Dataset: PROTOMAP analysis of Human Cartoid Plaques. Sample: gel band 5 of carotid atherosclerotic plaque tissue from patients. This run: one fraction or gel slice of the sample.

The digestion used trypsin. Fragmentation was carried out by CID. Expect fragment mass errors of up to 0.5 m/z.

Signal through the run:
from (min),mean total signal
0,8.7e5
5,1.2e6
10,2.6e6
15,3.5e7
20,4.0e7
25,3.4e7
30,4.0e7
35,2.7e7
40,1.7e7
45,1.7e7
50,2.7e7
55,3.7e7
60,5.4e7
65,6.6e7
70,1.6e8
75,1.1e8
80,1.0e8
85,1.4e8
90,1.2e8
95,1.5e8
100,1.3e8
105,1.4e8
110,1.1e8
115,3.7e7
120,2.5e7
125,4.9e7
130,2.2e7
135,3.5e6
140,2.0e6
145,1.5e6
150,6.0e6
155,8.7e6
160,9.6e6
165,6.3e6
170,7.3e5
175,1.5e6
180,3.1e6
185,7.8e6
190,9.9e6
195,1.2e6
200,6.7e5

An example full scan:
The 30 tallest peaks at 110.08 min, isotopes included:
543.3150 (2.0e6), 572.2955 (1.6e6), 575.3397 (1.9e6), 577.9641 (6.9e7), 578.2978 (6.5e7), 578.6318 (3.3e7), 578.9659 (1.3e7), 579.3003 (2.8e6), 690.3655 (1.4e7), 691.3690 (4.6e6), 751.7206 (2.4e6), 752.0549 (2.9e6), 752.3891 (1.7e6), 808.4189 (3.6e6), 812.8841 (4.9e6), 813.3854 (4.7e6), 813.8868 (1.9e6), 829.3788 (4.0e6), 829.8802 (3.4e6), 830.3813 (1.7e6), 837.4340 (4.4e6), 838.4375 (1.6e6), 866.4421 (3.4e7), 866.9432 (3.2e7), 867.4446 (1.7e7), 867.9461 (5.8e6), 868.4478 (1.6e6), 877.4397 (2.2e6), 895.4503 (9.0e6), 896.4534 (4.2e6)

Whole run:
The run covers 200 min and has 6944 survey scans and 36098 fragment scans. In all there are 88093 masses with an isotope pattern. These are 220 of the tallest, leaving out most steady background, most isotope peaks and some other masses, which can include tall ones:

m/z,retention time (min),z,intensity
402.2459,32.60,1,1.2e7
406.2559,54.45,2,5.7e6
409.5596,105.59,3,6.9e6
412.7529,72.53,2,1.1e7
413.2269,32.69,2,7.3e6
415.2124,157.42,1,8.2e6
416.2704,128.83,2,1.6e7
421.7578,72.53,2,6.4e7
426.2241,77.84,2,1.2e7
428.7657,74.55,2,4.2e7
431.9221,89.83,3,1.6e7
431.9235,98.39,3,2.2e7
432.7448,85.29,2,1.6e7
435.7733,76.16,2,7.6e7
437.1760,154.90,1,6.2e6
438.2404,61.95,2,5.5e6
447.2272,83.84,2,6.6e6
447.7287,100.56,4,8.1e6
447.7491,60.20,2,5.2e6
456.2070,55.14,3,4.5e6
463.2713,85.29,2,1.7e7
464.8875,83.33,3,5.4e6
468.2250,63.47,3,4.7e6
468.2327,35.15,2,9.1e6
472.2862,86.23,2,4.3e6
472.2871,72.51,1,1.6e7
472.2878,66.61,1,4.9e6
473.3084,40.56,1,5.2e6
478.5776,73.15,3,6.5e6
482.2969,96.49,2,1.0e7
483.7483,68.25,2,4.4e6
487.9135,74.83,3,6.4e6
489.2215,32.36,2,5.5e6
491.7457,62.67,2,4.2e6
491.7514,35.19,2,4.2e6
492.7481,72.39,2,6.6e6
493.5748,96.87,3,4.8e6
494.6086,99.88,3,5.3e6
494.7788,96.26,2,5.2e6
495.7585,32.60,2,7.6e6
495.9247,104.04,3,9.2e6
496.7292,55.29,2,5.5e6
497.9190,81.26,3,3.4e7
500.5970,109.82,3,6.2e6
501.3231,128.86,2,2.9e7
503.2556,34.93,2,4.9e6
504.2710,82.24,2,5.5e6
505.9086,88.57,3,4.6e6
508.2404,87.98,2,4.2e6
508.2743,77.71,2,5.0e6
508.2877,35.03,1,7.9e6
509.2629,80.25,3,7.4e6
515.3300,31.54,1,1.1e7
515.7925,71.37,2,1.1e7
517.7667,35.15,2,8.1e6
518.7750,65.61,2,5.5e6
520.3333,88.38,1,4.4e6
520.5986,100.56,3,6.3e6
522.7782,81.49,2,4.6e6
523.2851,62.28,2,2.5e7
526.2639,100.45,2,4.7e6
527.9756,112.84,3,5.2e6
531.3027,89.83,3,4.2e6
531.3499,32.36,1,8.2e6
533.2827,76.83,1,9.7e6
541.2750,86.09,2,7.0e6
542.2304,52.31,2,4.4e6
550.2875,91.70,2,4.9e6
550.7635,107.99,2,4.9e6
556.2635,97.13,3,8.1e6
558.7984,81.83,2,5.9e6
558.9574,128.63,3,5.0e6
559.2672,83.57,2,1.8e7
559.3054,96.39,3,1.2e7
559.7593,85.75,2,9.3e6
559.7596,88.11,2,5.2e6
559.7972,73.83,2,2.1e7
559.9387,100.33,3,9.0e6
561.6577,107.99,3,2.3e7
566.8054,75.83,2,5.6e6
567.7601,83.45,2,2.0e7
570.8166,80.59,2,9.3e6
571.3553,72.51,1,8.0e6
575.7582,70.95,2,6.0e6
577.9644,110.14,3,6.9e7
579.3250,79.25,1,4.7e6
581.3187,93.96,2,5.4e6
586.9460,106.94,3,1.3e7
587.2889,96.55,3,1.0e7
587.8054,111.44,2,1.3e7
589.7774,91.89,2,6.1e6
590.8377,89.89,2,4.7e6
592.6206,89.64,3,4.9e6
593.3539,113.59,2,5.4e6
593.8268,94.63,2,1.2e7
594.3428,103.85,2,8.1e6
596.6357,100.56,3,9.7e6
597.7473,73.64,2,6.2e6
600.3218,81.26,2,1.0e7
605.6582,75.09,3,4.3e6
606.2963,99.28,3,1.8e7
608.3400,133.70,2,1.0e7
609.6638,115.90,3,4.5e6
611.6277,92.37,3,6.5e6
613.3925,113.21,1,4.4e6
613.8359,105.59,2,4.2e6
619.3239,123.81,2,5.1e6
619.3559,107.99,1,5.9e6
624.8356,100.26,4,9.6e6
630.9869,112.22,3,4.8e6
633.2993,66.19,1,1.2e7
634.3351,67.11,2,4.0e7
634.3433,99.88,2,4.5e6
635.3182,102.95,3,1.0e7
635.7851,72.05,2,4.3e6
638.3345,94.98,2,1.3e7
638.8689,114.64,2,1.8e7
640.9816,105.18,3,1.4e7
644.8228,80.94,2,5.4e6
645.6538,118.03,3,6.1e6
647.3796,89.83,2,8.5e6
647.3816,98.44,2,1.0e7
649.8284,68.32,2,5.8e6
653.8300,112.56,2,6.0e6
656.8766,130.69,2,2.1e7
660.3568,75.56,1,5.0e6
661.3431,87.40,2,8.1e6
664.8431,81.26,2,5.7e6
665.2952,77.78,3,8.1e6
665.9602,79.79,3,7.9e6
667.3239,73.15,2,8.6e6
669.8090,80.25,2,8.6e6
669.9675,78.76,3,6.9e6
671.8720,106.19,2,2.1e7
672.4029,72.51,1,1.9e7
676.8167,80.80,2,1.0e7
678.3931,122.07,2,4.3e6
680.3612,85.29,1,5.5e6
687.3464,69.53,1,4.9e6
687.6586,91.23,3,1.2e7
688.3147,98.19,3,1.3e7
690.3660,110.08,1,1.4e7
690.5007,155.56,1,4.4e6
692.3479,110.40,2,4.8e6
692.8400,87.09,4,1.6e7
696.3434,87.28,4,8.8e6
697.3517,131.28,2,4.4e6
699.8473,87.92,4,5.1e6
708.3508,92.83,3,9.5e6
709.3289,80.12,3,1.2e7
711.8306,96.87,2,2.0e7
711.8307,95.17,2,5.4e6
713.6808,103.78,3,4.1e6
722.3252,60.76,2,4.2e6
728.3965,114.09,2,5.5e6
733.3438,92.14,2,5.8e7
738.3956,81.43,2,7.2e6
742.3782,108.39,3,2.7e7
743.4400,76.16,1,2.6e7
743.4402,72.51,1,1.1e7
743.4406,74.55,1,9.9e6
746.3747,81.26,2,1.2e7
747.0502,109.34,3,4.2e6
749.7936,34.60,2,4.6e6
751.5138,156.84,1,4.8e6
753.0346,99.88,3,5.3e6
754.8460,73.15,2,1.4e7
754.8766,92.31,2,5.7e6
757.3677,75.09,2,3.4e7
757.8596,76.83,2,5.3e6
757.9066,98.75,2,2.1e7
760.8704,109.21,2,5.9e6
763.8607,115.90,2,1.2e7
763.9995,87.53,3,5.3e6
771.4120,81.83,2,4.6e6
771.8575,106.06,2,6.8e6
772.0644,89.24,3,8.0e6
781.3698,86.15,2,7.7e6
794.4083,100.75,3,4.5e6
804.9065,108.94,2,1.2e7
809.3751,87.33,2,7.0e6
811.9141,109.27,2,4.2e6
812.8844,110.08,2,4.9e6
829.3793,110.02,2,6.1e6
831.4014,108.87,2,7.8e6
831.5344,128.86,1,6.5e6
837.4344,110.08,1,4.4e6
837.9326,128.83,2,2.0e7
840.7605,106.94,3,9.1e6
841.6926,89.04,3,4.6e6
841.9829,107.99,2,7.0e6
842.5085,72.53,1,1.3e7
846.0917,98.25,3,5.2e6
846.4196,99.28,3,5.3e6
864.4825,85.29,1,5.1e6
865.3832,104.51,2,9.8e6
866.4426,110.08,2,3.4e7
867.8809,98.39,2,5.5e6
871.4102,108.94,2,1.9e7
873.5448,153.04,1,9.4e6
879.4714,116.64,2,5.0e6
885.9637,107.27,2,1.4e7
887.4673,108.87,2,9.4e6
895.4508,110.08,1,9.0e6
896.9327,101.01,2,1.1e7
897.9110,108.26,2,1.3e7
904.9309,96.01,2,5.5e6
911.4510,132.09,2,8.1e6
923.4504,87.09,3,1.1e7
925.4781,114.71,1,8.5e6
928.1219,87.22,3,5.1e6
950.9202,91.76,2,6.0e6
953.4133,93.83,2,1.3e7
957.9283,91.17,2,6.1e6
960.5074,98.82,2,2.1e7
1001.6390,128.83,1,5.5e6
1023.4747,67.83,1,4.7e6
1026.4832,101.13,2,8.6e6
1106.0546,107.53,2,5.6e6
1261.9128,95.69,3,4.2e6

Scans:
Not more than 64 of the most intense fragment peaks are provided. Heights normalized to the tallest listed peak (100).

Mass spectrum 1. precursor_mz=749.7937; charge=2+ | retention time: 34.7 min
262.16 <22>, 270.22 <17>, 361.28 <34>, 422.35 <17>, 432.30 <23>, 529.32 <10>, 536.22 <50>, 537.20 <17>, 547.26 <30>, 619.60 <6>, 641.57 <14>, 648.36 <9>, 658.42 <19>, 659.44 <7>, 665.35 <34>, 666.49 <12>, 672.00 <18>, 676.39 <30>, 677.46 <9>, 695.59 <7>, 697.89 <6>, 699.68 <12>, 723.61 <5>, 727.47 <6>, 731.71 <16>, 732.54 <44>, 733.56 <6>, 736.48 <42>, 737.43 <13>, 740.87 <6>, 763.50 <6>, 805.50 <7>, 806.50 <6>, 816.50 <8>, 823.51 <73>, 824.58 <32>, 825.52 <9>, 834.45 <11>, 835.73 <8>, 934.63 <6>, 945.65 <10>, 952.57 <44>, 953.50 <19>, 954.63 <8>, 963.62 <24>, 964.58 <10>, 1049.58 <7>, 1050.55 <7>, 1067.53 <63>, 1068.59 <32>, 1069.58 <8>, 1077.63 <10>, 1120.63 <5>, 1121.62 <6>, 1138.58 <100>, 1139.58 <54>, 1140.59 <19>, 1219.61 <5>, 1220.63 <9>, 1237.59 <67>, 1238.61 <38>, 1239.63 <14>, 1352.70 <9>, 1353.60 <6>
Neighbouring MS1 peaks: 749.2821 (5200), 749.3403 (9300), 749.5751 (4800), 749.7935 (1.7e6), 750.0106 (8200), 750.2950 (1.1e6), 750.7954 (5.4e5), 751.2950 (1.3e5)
Candidates:
1. TC(cam)VADESAENC(cam)DK: high
Protein: Albumin (ALB, P02768)
Explained peaks:
mz,ion
262.16,b2
361.28,b3
422.35,y3
432.30,b4
529.32,b5-H2O
536.22,y4
537.20,y4 isotope
547.26,b5
619.60,y11^2
648.36,y5-NH3 or a6
658.42,b6-H2O
659.44,b6-H2O isotope
665.35,y5
666.49,y5 isotope
676.39,b6
677.46,b6 isotope
699.68,y12^2
736.48,y6
737.43,y6 isotope
740.87,precursor-H2O^2
763.50,b7
805.50,y7-H2O
816.50,b8-H2O
823.51,y7
824.58,y7 isotope
834.45,b8
952.57,y8
953.50,y8 isotope
963.62,b9
964.58,b9 isotope
1050.55,y9-NH3
1067.53,y9
1068.59,y9 isotope
1077.63,b10
1120.63,y10-H2O
1121.62,y10-NH3
1138.58,y10
1139.58,y10 isotope
1220.63,y11-NH3 or b11-NH3
1237.59,y11
1238.61,y11 isotope
1352.70,b12
1353.60,b12 isotope

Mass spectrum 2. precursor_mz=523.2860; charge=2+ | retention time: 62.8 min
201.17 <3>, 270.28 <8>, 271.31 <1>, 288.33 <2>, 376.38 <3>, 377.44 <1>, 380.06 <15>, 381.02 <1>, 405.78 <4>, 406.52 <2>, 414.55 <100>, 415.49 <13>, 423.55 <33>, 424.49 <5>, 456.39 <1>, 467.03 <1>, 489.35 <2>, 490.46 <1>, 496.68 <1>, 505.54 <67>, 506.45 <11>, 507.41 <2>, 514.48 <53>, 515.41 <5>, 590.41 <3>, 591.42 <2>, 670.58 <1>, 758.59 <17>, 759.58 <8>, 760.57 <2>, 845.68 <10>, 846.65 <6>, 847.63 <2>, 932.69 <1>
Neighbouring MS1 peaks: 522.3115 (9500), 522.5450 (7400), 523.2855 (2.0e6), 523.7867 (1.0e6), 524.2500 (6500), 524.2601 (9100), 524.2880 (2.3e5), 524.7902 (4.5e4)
Candidates:
1. LSSPATLNSR: high
Protein: Trypsin (P00761, Sus scrofa), a common contaminant
Explained peaks:
mz,ion
201.17,b2
270.28,b3-H2O
376.38,y3
380.06,y7^2
414.55,y8-H2O^2
423.55,y8^2
456.39,b5
489.35,y4
490.46,y4 isotope
514.48,precursor-H2O^2
590.41,y5
758.59,y7
759.58,y7 isotope
845.68,y8
846.65,y8 isotope

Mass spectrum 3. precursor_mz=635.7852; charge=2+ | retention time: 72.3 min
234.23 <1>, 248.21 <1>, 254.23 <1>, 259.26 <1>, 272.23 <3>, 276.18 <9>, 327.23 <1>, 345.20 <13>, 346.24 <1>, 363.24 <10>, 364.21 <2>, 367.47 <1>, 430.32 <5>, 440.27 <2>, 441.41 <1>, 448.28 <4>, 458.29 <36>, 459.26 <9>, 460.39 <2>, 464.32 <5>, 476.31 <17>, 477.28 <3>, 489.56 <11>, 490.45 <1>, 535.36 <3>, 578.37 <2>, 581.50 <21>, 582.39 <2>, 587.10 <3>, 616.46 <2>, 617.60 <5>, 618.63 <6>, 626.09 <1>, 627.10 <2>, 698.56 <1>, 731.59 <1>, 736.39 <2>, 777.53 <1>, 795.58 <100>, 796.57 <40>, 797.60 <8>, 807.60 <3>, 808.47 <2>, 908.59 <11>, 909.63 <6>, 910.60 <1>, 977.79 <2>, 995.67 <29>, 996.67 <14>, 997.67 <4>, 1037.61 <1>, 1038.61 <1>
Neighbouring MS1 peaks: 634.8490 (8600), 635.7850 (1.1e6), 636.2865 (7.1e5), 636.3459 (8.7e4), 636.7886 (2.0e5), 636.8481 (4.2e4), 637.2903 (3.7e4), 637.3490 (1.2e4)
Candidates:
1. DC(cam)SLPYATESK: high
Protein: Fibulin-1 (FBLN1, P23142)
Explained peaks:
mz,ion
234.23,y2
276.18,b2
345.20,b3-H2O
363.24,b3 or y3
448.28,a4
458.29,b4-H2O
459.26,b4-H2O isotope
464.32,y4
476.31,b4
477.28,b4 isotope
489.56,y9-H2O^2
535.36,y5
627.10,precursor-H2O^2
736.39,b6
795.58,y7
796.57,y7 isotope
807.60,b7
808.47,b7 isotope
908.59,y8
909.63,y8 isotope
995.67,y9
996.67,y9 isotope

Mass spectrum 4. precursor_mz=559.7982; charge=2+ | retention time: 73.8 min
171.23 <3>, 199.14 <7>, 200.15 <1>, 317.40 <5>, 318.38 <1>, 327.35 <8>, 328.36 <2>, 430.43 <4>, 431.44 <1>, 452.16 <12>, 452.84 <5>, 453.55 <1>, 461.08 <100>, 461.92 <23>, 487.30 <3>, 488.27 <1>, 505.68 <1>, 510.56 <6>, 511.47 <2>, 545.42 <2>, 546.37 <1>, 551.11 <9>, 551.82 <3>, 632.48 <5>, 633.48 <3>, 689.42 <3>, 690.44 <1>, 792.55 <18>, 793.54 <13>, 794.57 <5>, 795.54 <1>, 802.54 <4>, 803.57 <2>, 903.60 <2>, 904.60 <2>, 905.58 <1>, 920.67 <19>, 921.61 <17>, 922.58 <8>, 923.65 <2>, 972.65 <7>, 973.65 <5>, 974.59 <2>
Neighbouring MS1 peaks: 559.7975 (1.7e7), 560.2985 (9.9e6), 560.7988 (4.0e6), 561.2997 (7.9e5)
Candidates:
1. VVQC(cam)SDLGLK: high
Protein: Biglycan (BGN, P21810)
Explained peaks:
mz,ion
171.23,a2
199.14,b2
317.40,y3
327.35,b3
430.43,y4
431.44,y4 isotope
461.08,y8^2
487.30,b4
488.27,b4 isotope
510.56,y9^2
545.42,y5
551.11,precursor-H2O^2
632.48,y6
689.42,b6
690.44,b6 isotope
792.55,y7
802.54,b7
803.57,b7 isotope
903.60,y8-NH3
920.67,y8
972.65,b9
973.65,b9 isotope

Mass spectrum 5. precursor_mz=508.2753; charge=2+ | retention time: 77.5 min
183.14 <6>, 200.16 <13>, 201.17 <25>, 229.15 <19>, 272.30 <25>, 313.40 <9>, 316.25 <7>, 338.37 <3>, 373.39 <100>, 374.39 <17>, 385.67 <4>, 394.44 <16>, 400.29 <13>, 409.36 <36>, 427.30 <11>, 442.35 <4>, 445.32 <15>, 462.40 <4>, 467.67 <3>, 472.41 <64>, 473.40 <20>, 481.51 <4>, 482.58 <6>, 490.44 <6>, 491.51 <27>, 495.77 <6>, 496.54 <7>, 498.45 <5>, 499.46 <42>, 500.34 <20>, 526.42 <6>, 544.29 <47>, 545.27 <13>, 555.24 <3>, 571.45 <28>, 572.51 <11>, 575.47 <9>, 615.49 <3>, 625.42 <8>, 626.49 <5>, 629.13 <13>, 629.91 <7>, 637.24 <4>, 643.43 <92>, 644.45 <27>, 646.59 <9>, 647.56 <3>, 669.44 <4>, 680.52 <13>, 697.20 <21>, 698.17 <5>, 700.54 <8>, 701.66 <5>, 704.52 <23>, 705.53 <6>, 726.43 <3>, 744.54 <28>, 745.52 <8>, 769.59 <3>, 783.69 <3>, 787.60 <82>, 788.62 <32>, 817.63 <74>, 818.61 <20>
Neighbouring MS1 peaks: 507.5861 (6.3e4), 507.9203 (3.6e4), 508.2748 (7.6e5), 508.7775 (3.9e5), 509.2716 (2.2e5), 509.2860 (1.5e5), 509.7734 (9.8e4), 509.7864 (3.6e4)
Candidates:
1. DISEVVTPR: high
Protein: Complement factor B (CFB, P00751)
Explained peaks:
mz,ion
201.17,a2
229.15,b2
272.30,y2
316.25,b3
373.39,y3
374.39,y3 isotope
394.44,y7^2
427.30,b4-H2O
445.32,b4
472.41,y4
473.40,y4 isotope
499.46,precursor-H2O^2
526.42,b5-H2O
544.29,b5
545.27,b5 isotope
571.45,y5
572.51,y5 isotope
615.49,a6
625.42,b6-H2O
643.43,b6
644.45,b6 isotope
700.54,y6
701.66,y6 isotope
726.43,b7-H2O
744.54,b7
745.52,b7 isotope
769.59,y7-H2O
787.60,y7
788.62,y7 isotope

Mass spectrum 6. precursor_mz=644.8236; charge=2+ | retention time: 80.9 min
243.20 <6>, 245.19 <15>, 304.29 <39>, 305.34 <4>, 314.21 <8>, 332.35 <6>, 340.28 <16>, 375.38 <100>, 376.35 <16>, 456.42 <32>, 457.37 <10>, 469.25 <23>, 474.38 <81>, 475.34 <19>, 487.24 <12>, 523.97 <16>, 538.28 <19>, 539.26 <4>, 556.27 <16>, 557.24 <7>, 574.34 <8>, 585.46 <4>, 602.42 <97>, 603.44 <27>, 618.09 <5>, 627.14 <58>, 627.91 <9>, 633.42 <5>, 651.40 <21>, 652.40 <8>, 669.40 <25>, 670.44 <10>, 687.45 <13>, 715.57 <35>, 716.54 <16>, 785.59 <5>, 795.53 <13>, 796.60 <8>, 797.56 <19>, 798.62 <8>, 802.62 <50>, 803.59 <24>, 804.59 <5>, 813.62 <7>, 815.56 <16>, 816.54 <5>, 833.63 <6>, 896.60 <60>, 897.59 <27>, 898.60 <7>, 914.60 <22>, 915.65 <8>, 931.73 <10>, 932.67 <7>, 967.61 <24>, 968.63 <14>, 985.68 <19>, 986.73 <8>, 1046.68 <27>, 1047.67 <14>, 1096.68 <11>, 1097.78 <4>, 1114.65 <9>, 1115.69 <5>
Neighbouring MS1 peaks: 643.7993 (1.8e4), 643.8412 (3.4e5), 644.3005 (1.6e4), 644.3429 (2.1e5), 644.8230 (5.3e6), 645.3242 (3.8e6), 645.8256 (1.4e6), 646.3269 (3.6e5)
Candidates:
1. ELDESLQVAER: high
Protein: Clusterin (CLU, P10909)
Explained peaks:
mz,ion
243.20,b2
304.29,y2
340.28,b3-H2O
375.38,y3
376.35,y3 isotope
456.42,y4-H2O
469.25,b4-H2O
474.38,y4
475.34,y4 isotope
487.24,b4
523.97,y9^2
574.34,b5
585.46,y5-NH3
602.42,y5
603.44,y5 isotope
669.40,b6-H2O
670.44,b6-H2O isotope
687.45,b6
715.57,y6
716.54,y6 isotope
785.59,y7-NH3
797.56,b7-H2O
798.62,b7-H2O isotope
802.62,y7
803.59,y7 isotope
815.56,b7
816.54,b7 isotope
896.60,b8-H2O
914.60,b8
915.65,b8 isotope
931.73,y8
932.67,y8 isotope
967.61,b9-H2O
985.68,b9
986.73,b9 isotope
1046.68,y9
1047.67,y9 isotope
1096.68,b10-H2O
1114.65,b10
1115.69,b10 isotope

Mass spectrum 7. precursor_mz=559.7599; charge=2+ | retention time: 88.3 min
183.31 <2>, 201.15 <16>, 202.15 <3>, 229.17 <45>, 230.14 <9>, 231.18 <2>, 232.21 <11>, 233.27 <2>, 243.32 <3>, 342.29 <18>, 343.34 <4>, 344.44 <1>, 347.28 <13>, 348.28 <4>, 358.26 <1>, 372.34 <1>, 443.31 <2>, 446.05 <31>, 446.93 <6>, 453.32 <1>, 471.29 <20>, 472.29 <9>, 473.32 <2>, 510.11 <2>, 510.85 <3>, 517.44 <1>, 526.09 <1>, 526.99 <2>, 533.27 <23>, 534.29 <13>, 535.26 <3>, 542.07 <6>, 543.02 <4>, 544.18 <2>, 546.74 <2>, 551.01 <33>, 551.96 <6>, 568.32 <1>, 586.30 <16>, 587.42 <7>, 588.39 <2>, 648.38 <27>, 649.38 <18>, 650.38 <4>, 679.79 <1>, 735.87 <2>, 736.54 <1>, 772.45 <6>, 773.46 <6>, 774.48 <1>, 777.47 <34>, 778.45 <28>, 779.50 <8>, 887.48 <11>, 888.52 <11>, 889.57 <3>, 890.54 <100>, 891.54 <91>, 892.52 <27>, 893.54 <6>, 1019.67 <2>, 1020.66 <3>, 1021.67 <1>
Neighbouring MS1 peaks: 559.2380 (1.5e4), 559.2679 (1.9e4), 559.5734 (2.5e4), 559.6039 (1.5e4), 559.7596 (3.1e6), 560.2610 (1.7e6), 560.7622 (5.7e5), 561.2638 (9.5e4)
Candidates:
1. VELEDWN(deam)GR: high
Protein: Fibrinogen gamma chain (FGG, P02679)
Explained peaks:
mz,ion
201.15,a2
229.17,b2
232.21,y2
342.29,b3
347.28,y3
443.31,a4
446.05,y7^2
453.32,b4-H2O
471.29,b4
533.27,y4
551.01,precursor-H2O^2
568.32,b5-H2O
586.30,b5
587.42,b5 isotope
648.38,y5
772.45,b6
777.47,y6
887.48,b7
890.54,y7
1019.67,y8

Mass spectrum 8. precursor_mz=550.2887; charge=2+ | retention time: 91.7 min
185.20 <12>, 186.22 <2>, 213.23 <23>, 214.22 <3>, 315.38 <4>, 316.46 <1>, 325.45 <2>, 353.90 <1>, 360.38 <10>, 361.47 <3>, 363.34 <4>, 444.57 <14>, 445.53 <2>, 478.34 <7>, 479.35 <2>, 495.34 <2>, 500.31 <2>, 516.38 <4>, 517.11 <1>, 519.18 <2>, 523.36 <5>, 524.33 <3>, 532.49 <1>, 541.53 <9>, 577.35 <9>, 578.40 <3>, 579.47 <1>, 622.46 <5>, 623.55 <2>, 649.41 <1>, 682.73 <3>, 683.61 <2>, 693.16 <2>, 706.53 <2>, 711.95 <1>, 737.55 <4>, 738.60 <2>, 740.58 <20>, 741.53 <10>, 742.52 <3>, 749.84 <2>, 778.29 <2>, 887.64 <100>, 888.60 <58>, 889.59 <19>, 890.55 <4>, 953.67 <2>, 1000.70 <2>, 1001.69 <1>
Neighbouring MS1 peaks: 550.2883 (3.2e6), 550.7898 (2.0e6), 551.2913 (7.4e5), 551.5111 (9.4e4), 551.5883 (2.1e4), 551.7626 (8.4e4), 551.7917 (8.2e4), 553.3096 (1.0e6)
Candidates:
1. VLFYVDSEK: high
Protein: Complement component C7 (C7, P10643)
Explained peaks:
mz,ion
185.20,a2
213.23,b2
360.38,b3
361.47,b3 isotope
363.34,y3
444.57,y7^2
478.34,y4
479.35,y4 isotope
523.36,b4
541.53,precursor-H2O^2
577.35,y5
578.40,y5 isotope
622.46,b5
623.55,b5 isotope
737.55,b6
738.60,b6 isotope
740.58,y6
741.53,y6 isotope
887.64,y7
888.60,y7 isotope
1000.70,y8
1001.69,y8 isotope

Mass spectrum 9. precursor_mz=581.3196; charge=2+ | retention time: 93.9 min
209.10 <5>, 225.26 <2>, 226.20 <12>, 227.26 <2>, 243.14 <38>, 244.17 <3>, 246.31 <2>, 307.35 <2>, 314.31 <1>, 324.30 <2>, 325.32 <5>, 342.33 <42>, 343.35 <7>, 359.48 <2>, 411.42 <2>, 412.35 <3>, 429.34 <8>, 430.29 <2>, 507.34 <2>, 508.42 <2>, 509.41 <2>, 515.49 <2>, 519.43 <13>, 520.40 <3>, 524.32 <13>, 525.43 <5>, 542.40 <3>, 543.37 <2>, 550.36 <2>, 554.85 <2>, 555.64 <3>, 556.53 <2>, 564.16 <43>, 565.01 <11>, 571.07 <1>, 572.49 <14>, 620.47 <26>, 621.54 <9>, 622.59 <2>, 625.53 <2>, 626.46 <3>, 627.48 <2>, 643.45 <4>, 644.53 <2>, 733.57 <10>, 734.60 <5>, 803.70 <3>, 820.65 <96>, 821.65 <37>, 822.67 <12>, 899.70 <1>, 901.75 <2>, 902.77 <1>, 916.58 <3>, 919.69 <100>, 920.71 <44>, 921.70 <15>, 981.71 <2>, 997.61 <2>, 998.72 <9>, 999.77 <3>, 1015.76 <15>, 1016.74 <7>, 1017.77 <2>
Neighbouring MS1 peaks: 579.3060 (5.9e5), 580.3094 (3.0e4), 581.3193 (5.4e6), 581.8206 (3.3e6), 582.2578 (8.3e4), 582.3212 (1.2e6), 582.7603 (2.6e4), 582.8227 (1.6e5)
Candidates:
1. NQVSLTC(cam)LVK: high
Protein: Immunoglobulin gamma-1 heavy chain (P0DOX5) (or a close relative)
Explained peaks:
mz,ion
226.20,b2-NH3
243.14,b2
246.31,y2
324.30,b3-H2O
325.32,b3-NH3
342.33,b3
411.42,b4-H2O
412.35,b4-NH3
429.34,b4
430.29,b4 isotope
519.43,y4
520.40,y4 isotope
524.32,b5-H2O or y9^2
542.40,b5
572.49,precursor-H2O^2
620.47,y5
621.54,y5 isotope
626.46,b6-NH3
643.45,b6
644.53,b6 isotope
733.57,y6
734.60,y6 isotope
820.65,y7
821.65,y7 isotope
916.58,b8
919.69,y8
920.71,y8 isotope
997.61,b9-H2O
998.72,b9-NH3
999.77,b9-NH3 isotope
1015.76,b9
1016.74,b9 isotope

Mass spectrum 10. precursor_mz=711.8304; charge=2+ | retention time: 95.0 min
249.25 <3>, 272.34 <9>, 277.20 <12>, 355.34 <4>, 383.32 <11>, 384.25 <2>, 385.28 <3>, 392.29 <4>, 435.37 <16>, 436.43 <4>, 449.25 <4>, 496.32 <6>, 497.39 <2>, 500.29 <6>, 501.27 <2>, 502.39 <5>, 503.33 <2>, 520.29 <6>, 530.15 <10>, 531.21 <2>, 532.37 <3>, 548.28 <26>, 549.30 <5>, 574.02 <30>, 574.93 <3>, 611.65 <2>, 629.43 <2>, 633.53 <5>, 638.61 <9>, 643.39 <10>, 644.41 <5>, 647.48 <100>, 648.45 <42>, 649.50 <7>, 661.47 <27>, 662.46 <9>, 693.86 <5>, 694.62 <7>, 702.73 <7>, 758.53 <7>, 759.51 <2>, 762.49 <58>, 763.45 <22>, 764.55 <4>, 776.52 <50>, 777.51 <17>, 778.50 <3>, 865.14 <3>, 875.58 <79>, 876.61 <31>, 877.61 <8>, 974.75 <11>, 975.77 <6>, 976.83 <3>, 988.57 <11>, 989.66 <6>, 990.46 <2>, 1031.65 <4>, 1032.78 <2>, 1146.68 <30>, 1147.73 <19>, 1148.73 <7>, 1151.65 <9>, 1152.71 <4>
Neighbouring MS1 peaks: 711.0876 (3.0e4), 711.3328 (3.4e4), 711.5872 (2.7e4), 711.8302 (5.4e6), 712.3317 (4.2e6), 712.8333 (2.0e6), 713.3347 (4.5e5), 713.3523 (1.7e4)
Candidates:
1. FEDGVLDPDYPR: high
Protein: Vitronectin (VTN, P04004)
Explained peaks:
mz,ion
249.25,a2
272.34,y2
277.20,b2
392.29,b3
435.37,y3
436.43,y3 isotope
449.25,b4
520.29,a5
532.37,y4-H2O
548.28,b5
549.30,b5 isotope
574.02,y10^2
638.61,y11^2
643.39,b6-H2O
644.41,b6-H2O isotope
647.48,y5
648.45,y5 isotope
661.47,b6
662.46,b6 isotope
758.53,b7-H2O
759.51,b7-H2O isotope
762.49,y6
763.45,y6 isotope
776.52,b7
777.51,b7 isotope
875.58,y7
876.61,y7 isotope
974.75,y8
975.77,y8 isotope
988.57,b9
989.66,b9 isotope
1031.65,y9
1032.78,y9 isotope
1146.68,y10
1147.73,y10 isotope
1151.65,b10
1152.71,b10 isotope

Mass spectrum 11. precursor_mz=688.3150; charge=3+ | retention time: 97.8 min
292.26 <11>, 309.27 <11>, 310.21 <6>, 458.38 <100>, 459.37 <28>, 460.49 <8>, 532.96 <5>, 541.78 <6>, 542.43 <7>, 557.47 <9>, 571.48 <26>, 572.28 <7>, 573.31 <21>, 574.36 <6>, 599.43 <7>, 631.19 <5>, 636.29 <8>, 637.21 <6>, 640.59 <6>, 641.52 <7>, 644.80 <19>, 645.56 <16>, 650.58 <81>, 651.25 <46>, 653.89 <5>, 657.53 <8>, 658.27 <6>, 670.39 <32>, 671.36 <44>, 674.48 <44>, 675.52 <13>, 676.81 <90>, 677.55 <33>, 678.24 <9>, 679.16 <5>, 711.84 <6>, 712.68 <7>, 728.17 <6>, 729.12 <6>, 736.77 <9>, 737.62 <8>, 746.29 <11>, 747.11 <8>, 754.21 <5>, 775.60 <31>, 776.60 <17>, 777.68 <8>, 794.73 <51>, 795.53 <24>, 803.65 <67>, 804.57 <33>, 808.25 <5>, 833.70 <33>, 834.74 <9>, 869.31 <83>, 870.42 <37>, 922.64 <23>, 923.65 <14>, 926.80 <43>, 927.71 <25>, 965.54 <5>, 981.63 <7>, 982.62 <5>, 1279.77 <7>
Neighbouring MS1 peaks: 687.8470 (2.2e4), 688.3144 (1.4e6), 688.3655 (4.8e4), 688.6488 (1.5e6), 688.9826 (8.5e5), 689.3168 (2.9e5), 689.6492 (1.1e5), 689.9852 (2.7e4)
Candidates:
1. NPDADKGPWC(cam)FTTDPSVR: high
Protein: Plasminogen (PLG, P00747)
Explained peaks:
mz,ion
309.27,b3-H2O
458.38,y4
459.37,y4 isotope
532.96,y9-H2O^2
541.78,y9^2
571.48,b10^2
573.31,y5
574.36,y5 isotope
641.52,b6
650.58,y17^3
657.53,y6-NH3
674.48,y6
675.52,y6 isotope
711.84,y12^2
746.29,b13^2
775.60,y7
776.60,y7 isotope
803.65,b14^2
833.70,y14^2
869.31,y15^2
922.64,y8
923.65,y8 isotope
926.80,y16^2
981.63,b9
982.62,b9 isotope

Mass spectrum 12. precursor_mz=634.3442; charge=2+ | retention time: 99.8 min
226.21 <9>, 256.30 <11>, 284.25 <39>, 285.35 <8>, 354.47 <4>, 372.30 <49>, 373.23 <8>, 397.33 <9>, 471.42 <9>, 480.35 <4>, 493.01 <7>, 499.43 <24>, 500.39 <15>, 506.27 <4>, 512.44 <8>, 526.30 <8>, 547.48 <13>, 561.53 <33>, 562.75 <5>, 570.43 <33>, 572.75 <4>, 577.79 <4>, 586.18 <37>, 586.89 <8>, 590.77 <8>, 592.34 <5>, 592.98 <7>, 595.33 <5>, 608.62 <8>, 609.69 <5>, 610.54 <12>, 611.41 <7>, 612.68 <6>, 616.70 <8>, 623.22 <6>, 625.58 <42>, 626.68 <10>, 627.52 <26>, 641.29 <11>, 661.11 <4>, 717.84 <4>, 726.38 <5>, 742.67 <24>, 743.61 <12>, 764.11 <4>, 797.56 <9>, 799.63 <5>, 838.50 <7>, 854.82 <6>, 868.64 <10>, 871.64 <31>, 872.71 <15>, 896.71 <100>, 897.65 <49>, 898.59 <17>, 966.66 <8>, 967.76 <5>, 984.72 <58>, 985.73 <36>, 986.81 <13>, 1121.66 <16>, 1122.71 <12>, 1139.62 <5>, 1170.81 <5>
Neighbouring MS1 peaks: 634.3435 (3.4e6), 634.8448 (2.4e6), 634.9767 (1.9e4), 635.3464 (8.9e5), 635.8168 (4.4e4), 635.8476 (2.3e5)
Candidates:
1. PWLEDRVPQK: high
Protein: Alpha-actinin-4 (ACTN4, O43707)
Explained peaks:
mz,ion
256.30,a2
284.25,b2
354.47,y3-H2O
372.30,y3
373.23,y3 isotope
397.33,b3
471.42,y4
493.01,y8^2
526.30,b4
561.53,b9^2
586.18,y9^2
610.54,y5-NH3
625.58,precursor-H2O^2
627.52,y5
641.29,b5
742.67,y6
743.61,y6 isotope
797.56,b6
868.64,a7
871.64,y7
872.71,y7 isotope
896.71,b7
897.65,b7 isotope
966.66,y8-H2O
984.72,y8
985.73,y8 isotope
1121.66,b9
1122.71,b9 isotope
1170.81,y9

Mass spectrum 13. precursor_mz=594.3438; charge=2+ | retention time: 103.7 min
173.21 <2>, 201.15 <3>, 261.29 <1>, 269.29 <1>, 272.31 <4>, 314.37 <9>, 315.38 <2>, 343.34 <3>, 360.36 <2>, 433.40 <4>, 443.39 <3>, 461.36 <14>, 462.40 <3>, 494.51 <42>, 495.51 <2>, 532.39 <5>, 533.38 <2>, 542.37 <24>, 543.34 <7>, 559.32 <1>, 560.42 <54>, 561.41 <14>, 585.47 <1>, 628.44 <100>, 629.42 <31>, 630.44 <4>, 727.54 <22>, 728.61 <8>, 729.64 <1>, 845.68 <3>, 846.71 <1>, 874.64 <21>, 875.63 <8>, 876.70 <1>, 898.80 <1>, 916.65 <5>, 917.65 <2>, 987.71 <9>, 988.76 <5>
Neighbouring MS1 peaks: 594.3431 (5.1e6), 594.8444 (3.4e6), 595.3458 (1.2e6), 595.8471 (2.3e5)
Candidates:
1. SILFVPTSAPR: high
Protein: Endoplasmin (HSP90B1, P14625)
Explained peaks:
mz,ion
173.21,a2
201.15,b2
272.31,y2
314.37,b3
343.34,y3
433.40,a4
443.39,b4-H2O
461.36,b4
462.40,b4 isotope
494.51,y9^2
532.39,a5
542.37,b5-H2O
543.34,b5-H2O isotope
560.42,b5
561.41,b5 isotope
628.44,y6
629.42,y6 isotope
727.54,y7
728.61,y7 isotope
845.68,b8
846.71,b8 isotope
874.64,y8
875.63,y8 isotope
916.65,b9
917.65,b9 isotope
987.71,y9
988.76,y9 isotope

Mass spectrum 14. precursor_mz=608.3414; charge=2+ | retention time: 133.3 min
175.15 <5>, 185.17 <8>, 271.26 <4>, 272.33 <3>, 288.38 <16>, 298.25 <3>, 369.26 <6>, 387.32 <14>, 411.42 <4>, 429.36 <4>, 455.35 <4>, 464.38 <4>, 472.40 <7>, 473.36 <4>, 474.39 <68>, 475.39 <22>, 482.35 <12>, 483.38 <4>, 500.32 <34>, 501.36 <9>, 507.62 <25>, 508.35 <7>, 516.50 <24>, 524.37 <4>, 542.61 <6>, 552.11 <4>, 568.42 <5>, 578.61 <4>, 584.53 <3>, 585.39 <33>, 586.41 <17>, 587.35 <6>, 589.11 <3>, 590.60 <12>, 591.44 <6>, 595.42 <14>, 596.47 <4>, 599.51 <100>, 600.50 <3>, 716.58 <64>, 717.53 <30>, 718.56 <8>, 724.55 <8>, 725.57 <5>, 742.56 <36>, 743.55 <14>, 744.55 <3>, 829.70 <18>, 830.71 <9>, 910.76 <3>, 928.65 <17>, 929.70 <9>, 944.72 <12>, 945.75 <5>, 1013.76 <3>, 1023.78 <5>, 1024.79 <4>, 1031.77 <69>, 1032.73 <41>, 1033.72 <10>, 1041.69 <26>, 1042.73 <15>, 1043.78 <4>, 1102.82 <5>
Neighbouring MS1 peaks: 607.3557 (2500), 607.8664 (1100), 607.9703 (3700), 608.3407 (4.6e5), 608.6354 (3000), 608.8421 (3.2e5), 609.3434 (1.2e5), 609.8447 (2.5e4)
Candidates:
1. LASDLLEWIR: high
Protein: Alpha-actinin-1 (ACTN1, P12814) (or a close relative)
Explained peaks:
mz,ion
175.15,y1
185.17,b2
271.26,y2-NH3
272.33,b3
288.38,y2
369.26,b4-H2O
387.32,b4
472.40,a5
474.39,y3
475.39,y3 isotope
482.35,b5-H2O
483.38,b5-H2O isotope
500.32,b5
501.36,b5 isotope
507.62,y8-H2O^2
516.50,y8^2
552.11,y9^2
595.42,b6-H2O
596.47,b6-H2O isotope
599.51,precursor-H2O^2
716.58,y5
717.53,y5 isotope
724.55,b7-H2O
725.57,b7-H2O isotope
742.56,b7
743.55,b7 isotope
829.70,y6
830.71,y6 isotope
910.76,b8-H2O
928.65,b8
929.70,b8 isotope
944.72,y7
945.75,y7 isotope
1023.78,b9-H2O
1024.79,b9-H2O isotope
1031.77,y8
1032.73,y8 isotope
1041.69,b9
1042.73,b9 isotope
1102.82,y9

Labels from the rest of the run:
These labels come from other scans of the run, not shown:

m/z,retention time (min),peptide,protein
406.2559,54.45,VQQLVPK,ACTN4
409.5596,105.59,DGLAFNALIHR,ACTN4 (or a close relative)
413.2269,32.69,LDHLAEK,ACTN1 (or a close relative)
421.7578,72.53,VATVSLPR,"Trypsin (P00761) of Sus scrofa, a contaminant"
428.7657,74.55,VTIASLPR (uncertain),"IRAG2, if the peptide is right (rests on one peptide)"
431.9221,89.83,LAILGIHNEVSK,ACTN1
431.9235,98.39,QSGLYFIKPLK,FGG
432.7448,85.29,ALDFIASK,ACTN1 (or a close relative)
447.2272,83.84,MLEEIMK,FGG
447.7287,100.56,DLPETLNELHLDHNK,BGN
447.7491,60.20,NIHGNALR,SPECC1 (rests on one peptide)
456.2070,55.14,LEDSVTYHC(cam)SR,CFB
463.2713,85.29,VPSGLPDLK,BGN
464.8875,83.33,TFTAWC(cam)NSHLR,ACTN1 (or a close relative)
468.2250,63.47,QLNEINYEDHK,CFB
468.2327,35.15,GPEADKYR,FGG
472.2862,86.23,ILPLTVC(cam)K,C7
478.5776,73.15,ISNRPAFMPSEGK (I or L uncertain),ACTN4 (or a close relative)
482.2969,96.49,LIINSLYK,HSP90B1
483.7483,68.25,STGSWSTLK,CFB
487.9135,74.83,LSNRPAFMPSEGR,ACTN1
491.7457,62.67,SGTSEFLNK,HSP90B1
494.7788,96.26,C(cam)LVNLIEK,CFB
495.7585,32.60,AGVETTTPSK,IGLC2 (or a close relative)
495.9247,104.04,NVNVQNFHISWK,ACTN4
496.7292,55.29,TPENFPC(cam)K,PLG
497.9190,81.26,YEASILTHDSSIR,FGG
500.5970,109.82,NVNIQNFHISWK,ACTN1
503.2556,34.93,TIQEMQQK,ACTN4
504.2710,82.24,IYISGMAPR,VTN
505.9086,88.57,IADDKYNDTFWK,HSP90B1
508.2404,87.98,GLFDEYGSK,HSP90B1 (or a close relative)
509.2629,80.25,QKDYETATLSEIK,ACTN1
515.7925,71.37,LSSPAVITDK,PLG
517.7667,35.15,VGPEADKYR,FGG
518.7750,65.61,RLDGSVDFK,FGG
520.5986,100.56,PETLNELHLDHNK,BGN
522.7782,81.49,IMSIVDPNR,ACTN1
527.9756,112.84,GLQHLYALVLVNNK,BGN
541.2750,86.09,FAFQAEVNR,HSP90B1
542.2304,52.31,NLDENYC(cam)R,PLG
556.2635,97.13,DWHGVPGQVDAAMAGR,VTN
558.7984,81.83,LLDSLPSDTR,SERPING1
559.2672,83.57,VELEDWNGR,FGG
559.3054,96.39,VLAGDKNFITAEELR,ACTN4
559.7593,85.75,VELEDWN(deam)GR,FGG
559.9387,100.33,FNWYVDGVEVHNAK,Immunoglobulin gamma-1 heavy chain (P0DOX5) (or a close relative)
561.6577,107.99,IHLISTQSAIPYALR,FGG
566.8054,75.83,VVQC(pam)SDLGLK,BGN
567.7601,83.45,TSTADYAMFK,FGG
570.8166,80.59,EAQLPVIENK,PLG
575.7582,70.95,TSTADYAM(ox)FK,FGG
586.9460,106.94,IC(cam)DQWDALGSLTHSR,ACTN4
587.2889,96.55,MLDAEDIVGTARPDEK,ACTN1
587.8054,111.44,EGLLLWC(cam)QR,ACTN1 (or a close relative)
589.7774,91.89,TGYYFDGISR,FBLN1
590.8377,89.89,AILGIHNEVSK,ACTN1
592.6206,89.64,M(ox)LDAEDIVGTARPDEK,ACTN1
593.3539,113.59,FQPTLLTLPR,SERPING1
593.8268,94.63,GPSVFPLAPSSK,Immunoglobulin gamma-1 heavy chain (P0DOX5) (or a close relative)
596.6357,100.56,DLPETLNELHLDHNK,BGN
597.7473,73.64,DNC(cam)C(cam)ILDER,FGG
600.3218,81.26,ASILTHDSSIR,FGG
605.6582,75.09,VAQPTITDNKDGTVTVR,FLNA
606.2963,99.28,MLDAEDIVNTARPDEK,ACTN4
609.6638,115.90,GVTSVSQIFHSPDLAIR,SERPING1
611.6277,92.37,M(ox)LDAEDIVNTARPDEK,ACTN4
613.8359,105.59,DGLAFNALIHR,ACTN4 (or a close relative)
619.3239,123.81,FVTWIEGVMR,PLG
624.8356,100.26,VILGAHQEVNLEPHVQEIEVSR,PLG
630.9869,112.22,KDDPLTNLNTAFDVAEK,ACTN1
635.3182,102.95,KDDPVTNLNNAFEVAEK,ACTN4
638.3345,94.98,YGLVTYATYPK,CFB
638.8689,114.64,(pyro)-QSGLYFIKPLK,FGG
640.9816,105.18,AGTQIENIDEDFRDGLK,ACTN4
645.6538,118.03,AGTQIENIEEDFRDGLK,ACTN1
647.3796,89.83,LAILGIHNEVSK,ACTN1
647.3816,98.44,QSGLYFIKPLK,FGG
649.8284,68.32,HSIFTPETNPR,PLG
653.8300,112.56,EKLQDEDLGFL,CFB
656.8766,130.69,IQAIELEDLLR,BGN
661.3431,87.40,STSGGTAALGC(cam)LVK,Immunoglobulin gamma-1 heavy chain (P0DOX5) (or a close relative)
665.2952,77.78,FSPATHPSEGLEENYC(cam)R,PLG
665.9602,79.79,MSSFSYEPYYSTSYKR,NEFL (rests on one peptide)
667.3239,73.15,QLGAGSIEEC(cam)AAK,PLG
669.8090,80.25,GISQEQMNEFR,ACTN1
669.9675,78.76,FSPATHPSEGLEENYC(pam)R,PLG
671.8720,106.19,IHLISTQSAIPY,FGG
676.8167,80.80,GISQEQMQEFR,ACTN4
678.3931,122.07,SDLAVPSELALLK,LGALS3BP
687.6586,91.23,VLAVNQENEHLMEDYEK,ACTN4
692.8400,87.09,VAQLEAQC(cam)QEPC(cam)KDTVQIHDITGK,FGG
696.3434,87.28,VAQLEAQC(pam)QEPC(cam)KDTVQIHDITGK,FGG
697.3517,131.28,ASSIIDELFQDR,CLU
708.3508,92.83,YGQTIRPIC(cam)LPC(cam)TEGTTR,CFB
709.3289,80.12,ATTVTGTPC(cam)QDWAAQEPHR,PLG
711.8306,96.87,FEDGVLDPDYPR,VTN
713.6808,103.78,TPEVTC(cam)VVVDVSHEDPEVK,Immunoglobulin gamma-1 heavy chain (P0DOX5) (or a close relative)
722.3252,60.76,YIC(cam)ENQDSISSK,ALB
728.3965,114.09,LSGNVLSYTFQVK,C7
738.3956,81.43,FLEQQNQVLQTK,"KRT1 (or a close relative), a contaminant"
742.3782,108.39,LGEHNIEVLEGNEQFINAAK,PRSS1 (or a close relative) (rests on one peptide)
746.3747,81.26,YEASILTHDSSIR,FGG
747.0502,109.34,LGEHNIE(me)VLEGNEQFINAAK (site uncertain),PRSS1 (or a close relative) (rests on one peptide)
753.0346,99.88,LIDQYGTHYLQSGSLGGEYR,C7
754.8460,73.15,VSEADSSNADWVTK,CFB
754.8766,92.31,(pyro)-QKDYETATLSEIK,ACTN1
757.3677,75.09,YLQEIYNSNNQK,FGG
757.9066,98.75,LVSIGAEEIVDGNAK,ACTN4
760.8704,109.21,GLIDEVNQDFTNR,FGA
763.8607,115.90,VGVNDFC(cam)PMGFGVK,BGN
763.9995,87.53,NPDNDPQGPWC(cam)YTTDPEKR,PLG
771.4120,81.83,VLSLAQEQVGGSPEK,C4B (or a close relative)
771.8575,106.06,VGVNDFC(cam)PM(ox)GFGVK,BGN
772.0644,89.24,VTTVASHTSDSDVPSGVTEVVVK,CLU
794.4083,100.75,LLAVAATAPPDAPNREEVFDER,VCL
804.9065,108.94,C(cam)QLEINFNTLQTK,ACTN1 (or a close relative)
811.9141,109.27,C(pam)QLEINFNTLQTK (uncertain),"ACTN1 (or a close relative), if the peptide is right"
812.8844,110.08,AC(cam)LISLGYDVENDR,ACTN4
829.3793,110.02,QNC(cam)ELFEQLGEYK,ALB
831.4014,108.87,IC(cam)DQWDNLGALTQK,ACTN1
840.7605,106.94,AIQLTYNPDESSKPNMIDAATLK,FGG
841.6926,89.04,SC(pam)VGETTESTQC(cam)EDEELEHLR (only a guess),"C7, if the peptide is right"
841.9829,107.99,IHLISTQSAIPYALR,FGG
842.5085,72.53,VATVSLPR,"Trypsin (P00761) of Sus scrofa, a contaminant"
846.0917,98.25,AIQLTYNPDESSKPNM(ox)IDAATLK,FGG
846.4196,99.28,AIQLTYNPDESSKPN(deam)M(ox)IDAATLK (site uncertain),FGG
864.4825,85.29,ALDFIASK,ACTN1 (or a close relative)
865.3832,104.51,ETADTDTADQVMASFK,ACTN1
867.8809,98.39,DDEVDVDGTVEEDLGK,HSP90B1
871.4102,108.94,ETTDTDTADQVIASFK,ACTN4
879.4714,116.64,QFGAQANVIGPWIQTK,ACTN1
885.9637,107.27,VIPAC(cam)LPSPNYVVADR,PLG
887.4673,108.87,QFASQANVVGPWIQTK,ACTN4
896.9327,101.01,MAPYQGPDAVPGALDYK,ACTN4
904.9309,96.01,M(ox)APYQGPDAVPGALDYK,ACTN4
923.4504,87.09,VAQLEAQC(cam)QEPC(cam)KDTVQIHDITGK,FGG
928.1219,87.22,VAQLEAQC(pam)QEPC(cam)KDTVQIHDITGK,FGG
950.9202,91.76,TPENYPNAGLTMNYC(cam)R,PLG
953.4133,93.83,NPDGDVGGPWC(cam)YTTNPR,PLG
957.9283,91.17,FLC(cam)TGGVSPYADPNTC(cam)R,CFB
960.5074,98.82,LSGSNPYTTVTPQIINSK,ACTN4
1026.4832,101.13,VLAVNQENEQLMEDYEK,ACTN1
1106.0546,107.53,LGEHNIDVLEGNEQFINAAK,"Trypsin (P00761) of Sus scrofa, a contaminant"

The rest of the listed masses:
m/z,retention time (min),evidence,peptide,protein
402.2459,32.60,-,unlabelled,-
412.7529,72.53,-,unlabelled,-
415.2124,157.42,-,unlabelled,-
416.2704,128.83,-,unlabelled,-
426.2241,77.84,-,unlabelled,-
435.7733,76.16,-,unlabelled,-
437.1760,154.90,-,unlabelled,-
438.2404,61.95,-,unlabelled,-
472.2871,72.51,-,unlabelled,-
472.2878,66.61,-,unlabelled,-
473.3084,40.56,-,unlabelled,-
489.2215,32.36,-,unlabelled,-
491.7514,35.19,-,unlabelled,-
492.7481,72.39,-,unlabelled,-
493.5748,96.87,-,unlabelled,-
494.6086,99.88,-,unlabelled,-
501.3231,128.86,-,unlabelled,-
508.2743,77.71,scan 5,DISEVVTPR,CFB
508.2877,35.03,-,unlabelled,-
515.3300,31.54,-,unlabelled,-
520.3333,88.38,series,"probably a PEG-type polymer or detergent, one of a series 44.026 Da apart in neutral mass",-
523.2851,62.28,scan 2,LSSPATLNSR,"Trypsin (P00761) of Sus scrofa, a contaminant"
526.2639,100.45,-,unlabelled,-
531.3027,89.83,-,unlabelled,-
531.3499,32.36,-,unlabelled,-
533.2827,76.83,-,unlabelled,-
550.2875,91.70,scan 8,VLFYVDSEK,C7
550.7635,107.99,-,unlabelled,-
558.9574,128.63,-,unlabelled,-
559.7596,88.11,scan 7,VELEDWN(deam)GR,FGG
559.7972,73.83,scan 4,VVQC(cam)SDLGLK,BGN
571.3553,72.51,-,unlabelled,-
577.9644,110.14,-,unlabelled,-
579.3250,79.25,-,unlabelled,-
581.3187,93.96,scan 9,NQVSLTC(cam)LVK,Immunoglobulin gamma-1 heavy chain (P0DOX5) (or a close relative)
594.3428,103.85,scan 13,SILFVPTSAPR,HSP90B1
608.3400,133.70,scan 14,LASDLLEWIR,ACTN1 (or a close relative)
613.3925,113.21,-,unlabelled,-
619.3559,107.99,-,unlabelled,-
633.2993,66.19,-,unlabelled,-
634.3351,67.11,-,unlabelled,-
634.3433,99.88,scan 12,PWLEDRVPQK,ACTN4
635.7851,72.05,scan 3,DC(cam)SLPYATESK,FBLN1
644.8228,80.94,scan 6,ELDESLQVAER,CLU
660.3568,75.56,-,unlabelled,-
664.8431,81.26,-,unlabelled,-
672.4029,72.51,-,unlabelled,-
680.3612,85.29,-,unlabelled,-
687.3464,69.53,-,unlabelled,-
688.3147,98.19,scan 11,NPDADKGPWC(cam)FTTDPSVR,PLG
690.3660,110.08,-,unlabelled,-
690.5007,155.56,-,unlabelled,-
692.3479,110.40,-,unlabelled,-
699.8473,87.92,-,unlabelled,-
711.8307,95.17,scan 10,FEDGVLDPDYPR,VTN
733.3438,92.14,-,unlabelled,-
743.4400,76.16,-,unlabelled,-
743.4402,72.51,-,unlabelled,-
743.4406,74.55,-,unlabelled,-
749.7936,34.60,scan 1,TC(cam)VADESAENC(cam)DK,ALB
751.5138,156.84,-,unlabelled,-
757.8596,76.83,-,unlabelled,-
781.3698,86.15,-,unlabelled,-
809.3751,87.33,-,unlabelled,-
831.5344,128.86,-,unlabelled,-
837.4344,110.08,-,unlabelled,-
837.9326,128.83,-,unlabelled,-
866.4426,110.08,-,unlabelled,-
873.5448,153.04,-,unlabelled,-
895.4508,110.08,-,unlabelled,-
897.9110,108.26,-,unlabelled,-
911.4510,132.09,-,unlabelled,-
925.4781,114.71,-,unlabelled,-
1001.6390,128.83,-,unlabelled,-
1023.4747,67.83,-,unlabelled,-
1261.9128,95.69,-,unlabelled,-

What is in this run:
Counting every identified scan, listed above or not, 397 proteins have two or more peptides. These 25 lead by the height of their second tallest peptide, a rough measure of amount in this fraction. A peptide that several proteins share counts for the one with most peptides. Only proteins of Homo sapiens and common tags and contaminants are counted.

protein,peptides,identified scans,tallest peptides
"Alpha-actinin-1 (ACTN1, P12814)",98,795,5.0e7 4.2e7 1.7e7
"Trypsin (P00761, Sus scrofa), a common contaminant",18,103,6.4e7 4.1e7 2.5e7
"Fibrinogen gamma chain (FGG, P02679)",56,437,3.4e7 3.4e7 2.3e7
"Alpha-actinin-4 (ACTN4, O43707)",61,567,2.1e7 2.1e7 1.9e7
"Biglycan (BGN, P21810)",30,188,2.1e7 2.1e7 1.7e7
"Plasminogen (PLG, P00747)",73,456,1.4e7 1.3e7 1.3e7
"Complement factor B (CFB, P00751)",32,183,1.4e7 1.3e7 9.5e6
"Vitronectin (VTN, P04004)",20,127,2.0e7 1.2e7 8.1e6
"Endoplasmin (HSP90B1, P14625)",47,369,1.4e7 1.0e7 8.1e6
Immunoglobulin gamma-1 heavy chain (P0DOX5),15,71,1.2e7 9.0e6 8.1e6
"Albumin (ALB, P02768)",42,296,6.8e6 6.1e6 4.6e6
"Plasma protease C1 inhibitor (SERPING1, P05155)",18,136,5.9e6 5.4e6 4.5e6
"Clusterin (CLU, P10909)",24,92,8.0e6 5.4e6 4.4e6
"Complement component C7 (C7, P10643)",45,223,5.5e6 5.3e6 4.9e6
"Fibulin-1 (FBLN1, P23142)",22,158,6.1e6 4.3e6 2.9e6
"Vinculin (VCL, P18206)",61,231,4.5e6 4.0e6 3.2e6
"Galectin-3-binding protein (LGALS3BP, Q08380)",17,77,4.3e6 3.7e6 2.9e6
"Keratin, type II cytoskeletal 1 (KRT1, P04264), a common contaminant",33,139,7.2e6 3.5e6 3.1e6
"Filamin-A (FLNA, P21333)",83,246,4.3e6 3.4e6 3.3e6
"Versican core protein (VCAN, P13611)",17,48,3.9e6 3.1e6 1.8e6
"Immunoglobulin heavy constant alpha 1 (IGHA1, P01876)",10,50,2.9e6 2.7e6 1.9e6
"Fibrinogen alpha chain (FGA, P02671)",26,105,5.9e6 2.6e6 1.2e6
"Lumican (LUM, P51884)",11,44,2.8e6 2.6e6 1.9e6
"Fibrinogen beta chain (FGB, P02675)",24,104,3.7e6 2.5e6 2.0e6
"Apolipoprotein B-100 (APOB, P04114)",127,340,2.8e6 2.4e6 1.8e6